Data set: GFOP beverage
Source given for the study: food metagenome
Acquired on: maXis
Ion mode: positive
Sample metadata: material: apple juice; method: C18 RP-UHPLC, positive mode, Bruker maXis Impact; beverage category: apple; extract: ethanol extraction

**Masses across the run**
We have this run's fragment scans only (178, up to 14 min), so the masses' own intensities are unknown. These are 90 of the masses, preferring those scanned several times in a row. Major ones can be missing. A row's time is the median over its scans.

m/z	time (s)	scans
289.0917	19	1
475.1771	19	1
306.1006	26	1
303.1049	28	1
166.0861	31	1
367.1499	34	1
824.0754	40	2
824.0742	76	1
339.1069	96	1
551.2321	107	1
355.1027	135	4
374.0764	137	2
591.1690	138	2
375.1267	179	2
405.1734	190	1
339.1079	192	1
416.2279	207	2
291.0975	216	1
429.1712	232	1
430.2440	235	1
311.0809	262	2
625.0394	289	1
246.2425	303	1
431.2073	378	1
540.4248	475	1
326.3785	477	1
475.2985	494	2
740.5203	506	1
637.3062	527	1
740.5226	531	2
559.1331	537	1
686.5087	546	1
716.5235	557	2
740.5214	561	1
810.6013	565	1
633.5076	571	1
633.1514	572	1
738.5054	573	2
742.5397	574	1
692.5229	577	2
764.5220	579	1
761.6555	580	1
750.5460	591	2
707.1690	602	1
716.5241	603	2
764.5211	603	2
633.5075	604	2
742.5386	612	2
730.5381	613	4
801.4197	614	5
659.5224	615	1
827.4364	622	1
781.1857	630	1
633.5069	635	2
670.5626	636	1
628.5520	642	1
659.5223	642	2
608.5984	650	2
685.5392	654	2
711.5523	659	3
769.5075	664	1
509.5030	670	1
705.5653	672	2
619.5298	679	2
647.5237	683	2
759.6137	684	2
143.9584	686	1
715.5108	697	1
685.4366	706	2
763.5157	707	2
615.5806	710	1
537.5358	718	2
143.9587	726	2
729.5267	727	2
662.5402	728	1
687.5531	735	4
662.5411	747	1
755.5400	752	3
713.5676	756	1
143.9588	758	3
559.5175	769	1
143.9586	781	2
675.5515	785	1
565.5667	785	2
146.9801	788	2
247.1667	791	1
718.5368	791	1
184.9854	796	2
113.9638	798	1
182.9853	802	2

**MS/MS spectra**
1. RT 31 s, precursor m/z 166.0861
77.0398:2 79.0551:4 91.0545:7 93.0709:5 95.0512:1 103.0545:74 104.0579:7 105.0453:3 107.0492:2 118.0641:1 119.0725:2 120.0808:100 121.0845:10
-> Level 2: Phenylalanine | C9H11NO2 | [M+H]+ | NC(Cc1ccccc1)C(=O)O.
Peak formulas, by exact mass:
79.0551: C6H7+ (*c1ccccc1)
91.0545: C7H7+ benzyl/tropylium
93.0709: C7H9+ (*Cc1ccccc1)
103.0545: C8H7+
107.0492: C7H7O+
118.0641: C8H8N+
120.0808: C8H10N+ phenylalanine immonium

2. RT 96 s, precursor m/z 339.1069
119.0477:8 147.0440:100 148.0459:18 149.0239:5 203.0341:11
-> Tentatively 4-P-Coumaroylquinic acid, O=C(C=Cc1ccc(O)cc1)OC1C(O)CC(O)(C(=O)O)CC1O or a related isomer (C16H18O8, [M+H]+).
Peak formulas, by exact mass:
147.0440: C9H7O2+
149.0239: C8H5O3+
203.0341: C11H7O4+

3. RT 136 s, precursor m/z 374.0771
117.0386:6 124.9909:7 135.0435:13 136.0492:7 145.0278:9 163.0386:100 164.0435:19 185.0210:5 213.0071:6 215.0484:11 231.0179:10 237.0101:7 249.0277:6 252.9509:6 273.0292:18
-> Formula C15H14F3N3O3S ([M+H]+), rings plus double bonds: 9. No structure assigned.
Peak formulas, by exact mass:
135.0435: C8H7O2+
145.0278: C9H5O2+
215.0484: C8H11N2O3S+

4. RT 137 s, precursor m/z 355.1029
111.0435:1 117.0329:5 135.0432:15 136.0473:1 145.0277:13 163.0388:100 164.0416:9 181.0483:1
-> [M+H]+, C16H18O9, O=C(C=Cc1ccc(O)c(O)c1)OC1CC(O)(C(=O)O)CC(O)C1O, Chlorogenic Acid [level 2] Alternative with the same formula: Cryptochlorogenic acid (O=C(C=Cc1ccc(O)c(O)c1)OC1C(O)CC(O)(C(=O)O)CC1O).
Peak formulas, by exact mass:
117.0329: C8H5O+
135.0432: C8H7O2+
145.0277: C9H5O2+
163.0388: C9H7O3+

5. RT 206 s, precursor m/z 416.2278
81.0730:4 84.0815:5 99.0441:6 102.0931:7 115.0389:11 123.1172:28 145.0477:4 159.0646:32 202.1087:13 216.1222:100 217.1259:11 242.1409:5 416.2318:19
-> C20H34NO8+; most likely C20H33NO8 as [M+H]+. No structure assigned.
Peak formulas, by exact mass:
84.0815: C5H10N+
99.0441: C5H7O2+
115.0389: C5H7O3+
123.1172: C9H15+
159.0646: C7H11O4+
202.1087: C9H16NO4+
216.1222: C10H18NO4+
416.2318: C20H34NO8+ (precursor)

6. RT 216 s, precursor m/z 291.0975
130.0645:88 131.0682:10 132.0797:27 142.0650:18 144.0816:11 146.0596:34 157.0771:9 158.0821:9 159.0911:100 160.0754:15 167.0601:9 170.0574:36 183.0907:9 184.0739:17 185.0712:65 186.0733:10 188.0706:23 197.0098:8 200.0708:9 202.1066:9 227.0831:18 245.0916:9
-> Tentatively Malonyltryptophan, O=C(O)CC(=O)NC(Cc1c[nH]c2ccccc12)C(=O)O (C14H14N2O5, [M+H]+). Class: Carboxylic acids and derivatives.
Peak formulas, by exact mass:
130.0645: C9H8N+
132.0797: C9H10N+
142.0650: C10H8N+
144.0816: C10H10N+
146.0596: C9H8NO+
157.0771: C10H9N2+
159.0911: C10H11N2+
160.0754: C10H10NO+
167.0601: C11H7N2+
170.0574: C8H10O4+•
183.0907: C12H11N2+
185.0712: C11H9N2O+
188.0706: C11H10NO2+
200.0708: C12H10NO2+
227.0831: C13H11N2O2+
245.0916: C13H13N2O3+
Ranked candidates for C14H14N2O5 [M+H]+:
Malonyltryptophan, O=C(O)CC(=O)NC(Cc1c[nH]c2ccccc12)C(=O)O (66%)
other (34%)

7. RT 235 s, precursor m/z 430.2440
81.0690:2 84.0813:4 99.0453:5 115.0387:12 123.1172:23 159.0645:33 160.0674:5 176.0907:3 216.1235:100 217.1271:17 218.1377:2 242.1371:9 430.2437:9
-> [M+H]+ of C21H35NO8, probably COC(=O)CCC(=O)OCCN1C(C)(C)CC(OC(=O)CCC(=O)OC)CC1(C)C.
Peak formulas, by exact mass:
84.0813: C5H10N+ tetrahydropyridinium (piperidine type)
115.0387: C5H7O3+ (*C(=O)CCC(=O)OC)
123.1172: C9H15+
159.0645: C7H11O4+ (*CCOC(=O)CCC(=O)OC)
216.1235: C10H18NO4+
242.1371: C12H20NO4+
430.2437: C21H36NO8+ (precursor)
Ranked candidates for C21H35NO8 [M+H]+:
COC(=O)CCC(=O)OCCN1C(C)(C)CC(OC(=O)CCC(=O)OC)CC1(C)C (78%)
other (22%)

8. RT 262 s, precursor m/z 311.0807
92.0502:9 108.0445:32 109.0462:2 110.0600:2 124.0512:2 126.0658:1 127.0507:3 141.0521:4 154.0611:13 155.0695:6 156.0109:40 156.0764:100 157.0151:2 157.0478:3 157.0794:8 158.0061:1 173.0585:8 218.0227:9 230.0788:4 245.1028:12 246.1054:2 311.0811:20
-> [M+H]+ of C12H14N4O4S, probably Sulfadimethoxine, COc1cc(NS(=O)(=O)c2ccc(N)cc2)nc(OC)n1.
Peak formulas, by exact mass:
92.0502: C6H6N+ (*c1ccc(N)cc1)
108.0445: C6H6NO+
154.0611: C6H8N3O2+ (*Nc1cc(OC)nc(OC)n1)
155.0695: C8H11O3+
156.0109: C6H6NO2S+ (*S(=O)(=O)c1ccc(N)cc1)
156.0764: C6H10N3O2+ (*Nc1cc(OC)nc(OC)n1)
218.0227: C6H8N3O4S+ (*S(=O)(=O)Nc1cc(OC)nc(OC)n1)
245.1028: C12H13N4O2+
311.0811: C12H15N4O4S+ (precursor)
Ranked candidates for C12H14N4O4S [M+H]+:
Sulfadimethoxine, COc1cc(NS(=O)(=O)c2ccc(N)cc2)nc(OC)n1 (79%)
sulphamoprine, COc1cc(OC)nc(NS(=O)(=O)c2ccc(N)cc2)n1 (9%)
Sulfadoxine, COc1ncnc(NS(=O)(=O)c2ccc(N)cc2)c1OC (5%)
other (7%)

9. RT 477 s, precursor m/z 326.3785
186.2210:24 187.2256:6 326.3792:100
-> Didecyl-dimethylammonium, CCCCCCCCCC[N+](C)(C)CCCCCCCCCC or a close isomer (C22H48N, [M]+). Class: Organonitrogen compounds.
Peak formulas, by exact mass:
186.2210: C12H28N+
326.3792: C22H48N+ (precursor)

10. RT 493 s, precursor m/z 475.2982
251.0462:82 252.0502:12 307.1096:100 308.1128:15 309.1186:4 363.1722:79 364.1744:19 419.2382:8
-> C28H44O4P+; most likely C28H43O4P as [M+H]+. No structure assigned.
Peak formulas, by exact mass:
251.0462: C12H12O4P+
307.1096: C16H20O4P+
363.1722: C20H28O4P+

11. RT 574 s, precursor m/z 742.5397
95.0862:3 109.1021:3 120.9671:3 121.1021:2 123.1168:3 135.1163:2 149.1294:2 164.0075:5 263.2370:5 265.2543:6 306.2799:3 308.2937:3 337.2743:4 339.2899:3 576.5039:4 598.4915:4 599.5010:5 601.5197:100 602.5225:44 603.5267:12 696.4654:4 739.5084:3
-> Level 3: PE 36:3 | C41H76NO8P | [M+H]+.
Peak formulas, by exact mass:
263.2370: C18H31O+
265.2543: C18H33O+
599.5010: C39H67O4+
601.5197: C39H69O4+

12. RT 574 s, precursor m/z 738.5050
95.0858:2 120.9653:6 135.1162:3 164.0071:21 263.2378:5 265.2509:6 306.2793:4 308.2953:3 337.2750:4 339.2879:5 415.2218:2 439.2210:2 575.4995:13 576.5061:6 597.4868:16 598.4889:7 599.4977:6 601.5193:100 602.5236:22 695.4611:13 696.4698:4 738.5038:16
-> C39H74NNaO8P+; most likely C39H74NO8P as [M+Na]+. No structure assigned.
Peak formulas, by exact mass:
164.0071: C6H5NaO4+•
263.2378: C18H31O+
599.4977: C37H68NaO4+
695.4611: C37H69NaO8P+
738.5038: C39H74NNaO8P+ (precursor)

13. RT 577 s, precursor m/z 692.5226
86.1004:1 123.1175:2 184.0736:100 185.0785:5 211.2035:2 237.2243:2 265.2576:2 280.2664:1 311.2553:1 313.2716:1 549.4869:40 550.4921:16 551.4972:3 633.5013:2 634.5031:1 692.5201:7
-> Lipid: PC 29:0 (C37H74NO8P, [M+H]+). Only the total of carbons and double bonds is known.
Peak formulas, by exact mass:
184.0736: C5H15NO4P+
549.4869: C35H65O4+
692.5201: C37H75NO8P+ (precursor)

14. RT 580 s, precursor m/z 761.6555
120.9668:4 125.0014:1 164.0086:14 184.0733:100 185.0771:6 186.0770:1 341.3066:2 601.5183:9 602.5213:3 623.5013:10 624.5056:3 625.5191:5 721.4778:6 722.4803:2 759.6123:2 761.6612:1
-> sphingomyelin; SM 38:0;O2; C43H89N2O6P; [M+H]+.
Peak formulas, by exact mass:
184.0733: C5H15NO4P+
761.6612: C43H90N2O6P+ (precursor)

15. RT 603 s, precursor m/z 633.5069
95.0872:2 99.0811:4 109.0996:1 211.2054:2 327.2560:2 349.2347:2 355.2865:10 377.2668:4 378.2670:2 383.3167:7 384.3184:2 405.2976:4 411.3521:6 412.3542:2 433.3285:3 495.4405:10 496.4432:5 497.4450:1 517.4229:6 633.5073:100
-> C37H70NaO6+; most likely C37H70O6 as [M+Na]+. No structure assigned.
Peak formulas, by exact mass:
99.0811: C6H11O+
211.2054: C14H27O+
349.2347: C19H34NaO4+
355.2865: C21H39O4+
377.2668: C21H38NaO4+
383.3167: C23H43O4+
405.2976: C23H42NaO4+
433.3285: C25H46NaO4+
517.4229: C31H58NaO4+
633.5073: C37H70NaO6+ (precursor)

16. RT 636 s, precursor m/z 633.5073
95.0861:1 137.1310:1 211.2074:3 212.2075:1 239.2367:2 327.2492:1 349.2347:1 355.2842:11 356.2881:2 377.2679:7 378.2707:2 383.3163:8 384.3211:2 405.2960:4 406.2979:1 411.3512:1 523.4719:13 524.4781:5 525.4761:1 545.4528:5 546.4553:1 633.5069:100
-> C37H70NaO6+; most likely C37H70O6 as [M+Na]+. No structure assigned.
Peak formulas, by exact mass:
95.0861: C7H11+
239.2367: C16H31O+
327.2492: C17H36NaO4+
349.2347: C19H34NaO4+
377.2679: C21H38NaO4+
383.3163: C23H43O4+
405.2960: C23H42NaO4+
633.5069: C37H70NaO6+ (precursor)

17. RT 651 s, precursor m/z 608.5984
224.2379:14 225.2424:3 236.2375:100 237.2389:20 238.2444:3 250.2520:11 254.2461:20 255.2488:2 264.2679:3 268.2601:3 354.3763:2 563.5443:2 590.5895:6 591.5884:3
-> Tentatively the lipid Cer 39:1;O2 (C39H77NO3, [M+H]+).
Peak formulas, by exact mass:
224.2379: C15H30N+
236.2375: C16H30N+
250.2520: C17H32N+
254.2461: C16H32NO+
590.5895: C39H76NO2+

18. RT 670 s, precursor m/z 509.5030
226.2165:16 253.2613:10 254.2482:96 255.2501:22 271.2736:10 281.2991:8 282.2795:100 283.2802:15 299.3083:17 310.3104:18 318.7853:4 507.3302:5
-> Tentatively N-[2-(tetradecanoylamino)ethyl]hexadecanamide, CCCCCCCCCCCCCCCC(=O)NCCNC(=O)CCCCCCCCCCCCC or a related isomer (C32H64N2O2, [M+H]+).
Peak formulas, by exact mass:
226.2165: C14H28NO+
254.2482: C16H32NO+
271.2736: C16H35N2O+
282.2795: C18H36NO+
310.3104: C20H40NO+

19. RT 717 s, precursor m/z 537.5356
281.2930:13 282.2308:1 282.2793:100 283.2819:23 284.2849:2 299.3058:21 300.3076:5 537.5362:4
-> Tentatively N-[2-(hexadecanoylamino)ethyl]hexadecanamide, CCCCCCCCCCCCCCCC(=O)NCCNC(=O)CCCCCCCCCCCCCCC or a related isomer (C34H68N2O2, [M+H]+).
Peak formulas, by exact mass:
282.2793: C18H36NO+
299.3058: C18H39N2O+
537.5362: C34H69N2O2+ (precursor)

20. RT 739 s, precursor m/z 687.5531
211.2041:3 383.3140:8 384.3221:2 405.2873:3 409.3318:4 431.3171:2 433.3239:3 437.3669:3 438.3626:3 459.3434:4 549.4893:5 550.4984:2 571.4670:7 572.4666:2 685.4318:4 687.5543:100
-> C41H76NaO6+; most likely C41H76O6 as [M+Na]+. No structure assigned. Class: Glycerolipids.
Peak formulas, by exact mass:
211.2041: C14H27O+
459.3434: C27H48NaO4+
571.4670: C35H64NaO4+
687.5543: C41H76NaO6+ (precursor)

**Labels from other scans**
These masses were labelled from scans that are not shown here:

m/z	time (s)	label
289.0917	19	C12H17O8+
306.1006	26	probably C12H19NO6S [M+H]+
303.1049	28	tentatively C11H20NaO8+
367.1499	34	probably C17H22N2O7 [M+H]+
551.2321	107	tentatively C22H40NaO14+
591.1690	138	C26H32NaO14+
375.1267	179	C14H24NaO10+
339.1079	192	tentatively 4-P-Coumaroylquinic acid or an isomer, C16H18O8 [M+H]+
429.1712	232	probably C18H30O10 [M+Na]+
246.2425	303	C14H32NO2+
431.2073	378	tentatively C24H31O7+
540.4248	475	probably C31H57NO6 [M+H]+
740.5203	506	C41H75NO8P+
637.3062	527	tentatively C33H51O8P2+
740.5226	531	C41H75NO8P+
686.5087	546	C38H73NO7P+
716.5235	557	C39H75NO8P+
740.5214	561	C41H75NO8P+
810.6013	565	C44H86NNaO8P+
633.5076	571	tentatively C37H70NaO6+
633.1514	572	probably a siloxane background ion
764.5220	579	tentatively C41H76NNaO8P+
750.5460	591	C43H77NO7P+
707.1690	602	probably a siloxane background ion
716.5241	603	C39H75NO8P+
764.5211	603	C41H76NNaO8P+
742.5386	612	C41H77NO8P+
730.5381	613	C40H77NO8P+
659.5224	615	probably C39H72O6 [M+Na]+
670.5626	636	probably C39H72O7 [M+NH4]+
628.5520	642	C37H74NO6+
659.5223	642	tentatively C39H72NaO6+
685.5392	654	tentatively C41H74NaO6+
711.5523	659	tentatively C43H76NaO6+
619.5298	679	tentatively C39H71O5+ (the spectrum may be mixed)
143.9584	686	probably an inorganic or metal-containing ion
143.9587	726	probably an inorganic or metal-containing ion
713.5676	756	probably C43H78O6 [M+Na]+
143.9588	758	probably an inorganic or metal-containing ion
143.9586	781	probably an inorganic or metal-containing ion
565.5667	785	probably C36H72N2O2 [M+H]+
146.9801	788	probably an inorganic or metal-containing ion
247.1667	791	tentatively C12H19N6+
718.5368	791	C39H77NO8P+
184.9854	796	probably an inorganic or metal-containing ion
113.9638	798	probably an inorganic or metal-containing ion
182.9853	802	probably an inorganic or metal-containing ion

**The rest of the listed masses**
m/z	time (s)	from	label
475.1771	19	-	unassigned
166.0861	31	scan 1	putatively Phenylalanine, C9H11NO2 [M+H]+
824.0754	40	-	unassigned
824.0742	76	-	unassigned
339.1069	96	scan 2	tentatively 4-P-Coumaroylquinic acid or an isomer, C16H18O8 [M+H]+
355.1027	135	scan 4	putatively Chlorogenic Acid or an isomer, C16H18O9 [M+H]+
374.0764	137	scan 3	probably C15H14F3N3O3S [M+H]+
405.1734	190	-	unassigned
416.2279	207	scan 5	probably C20H33NO8 [M+H]+
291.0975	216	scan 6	tentatively Malonyltryptophan, C14H14N2O5 [M+H]+
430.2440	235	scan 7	likely COC(=O)CCC(=O)OCCN1C(C)(C)CC(OC(=O)CCC(=O)OC)CC1(C)C, C21H35NO8 [M+H]+, usually a lab contaminant
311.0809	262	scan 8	likely Sulfadimethoxine, C12H14N4O4S [M+H]+, often an added standard
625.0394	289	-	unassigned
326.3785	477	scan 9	Didecyl-dimethylammonium or an isomer, C22H48N [M]+, usually a lab contaminant
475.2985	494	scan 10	probably C28H43O4P [M+H]+
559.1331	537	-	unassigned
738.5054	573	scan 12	probably C39H74NO8P [M+Na]+
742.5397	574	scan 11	PE 36:3, C41H76NO8P [M+H]+
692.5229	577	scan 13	PC 29:0, C37H74NO8P [M+H]+
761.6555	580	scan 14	SM 38:0;O2, C43H89N2O6P [M+H]+
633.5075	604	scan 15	probably C37H70O6 [M+Na]+
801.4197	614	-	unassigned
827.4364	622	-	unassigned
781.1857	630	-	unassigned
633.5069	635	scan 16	probably C37H70O6 [M+Na]+
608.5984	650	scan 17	tentatively Cer 39:1;O2, C39H77NO3 [M+H]+
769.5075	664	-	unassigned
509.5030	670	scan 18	tentatively N-[2-(tetradecanoylamino)ethyl]hexadecanamide or an isomer, C32H64N2O2 [M+H]+, usually a lab contaminant
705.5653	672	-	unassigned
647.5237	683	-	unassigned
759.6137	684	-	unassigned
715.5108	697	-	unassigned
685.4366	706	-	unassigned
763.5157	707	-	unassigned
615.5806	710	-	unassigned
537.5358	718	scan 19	tentatively N-[2-(hexadecanoylamino)ethyl]hexadecanamide or an isomer, C34H68N2O2 [M+H]+, usually a lab contaminant
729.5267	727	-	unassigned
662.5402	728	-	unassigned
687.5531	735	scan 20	probably C41H76O6 [M+Na]+
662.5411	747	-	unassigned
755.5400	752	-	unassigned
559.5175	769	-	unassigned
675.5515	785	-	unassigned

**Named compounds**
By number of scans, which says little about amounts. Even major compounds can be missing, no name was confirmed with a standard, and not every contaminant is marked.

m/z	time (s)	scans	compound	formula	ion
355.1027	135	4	putatively Chlorogenic Acid or an isomer	C16H18O9	[M+H]+
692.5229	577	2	PC 29:0	C37H74NO8P	[M+H]+
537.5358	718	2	tentatively N-[2-(hexadecanoylamino)ethyl]hexadecanamide or an isomer, usually a lab contaminant	C34H68N2O2	[M+H]+
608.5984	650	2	tentatively Cer 39:1;O2	C39H77NO3	[M+H]+
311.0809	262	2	likely Sulfadimethoxine, often an added standard	C12H14N4O4S	[M+H]+
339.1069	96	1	tentatively 4-P-Coumaroylquinic acid or an isomer	C16H18O8	[M+H]+
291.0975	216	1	tentatively Malonyltryptophan	C14H14N2O5	[M+H]+
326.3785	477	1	Didecyl-dimethylammonium or an isomer, usually a lab contaminant	C22H48N	[M]+
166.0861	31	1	putatively Phenylalanine	C9H11NO2	[M+H]+
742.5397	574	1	PE 36:3	C41H76NO8P	[M+H]+
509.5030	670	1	tentatively N-[2-(tetradecanoylamino)ethyl]hexadecanamide or an isomer, usually a lab contaminant	C32H64N2O2	[M+H]+
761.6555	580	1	SM 38:0;O2	C43H89N2O6P	[M+H]+
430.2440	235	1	likely COC(=O)CCC(=O)OCCN1C(C)(C)CC(OC(=O)CCC(=O)OC)CC1(C)C, usually a lab contaminant	C21H35NO8	[M+H]+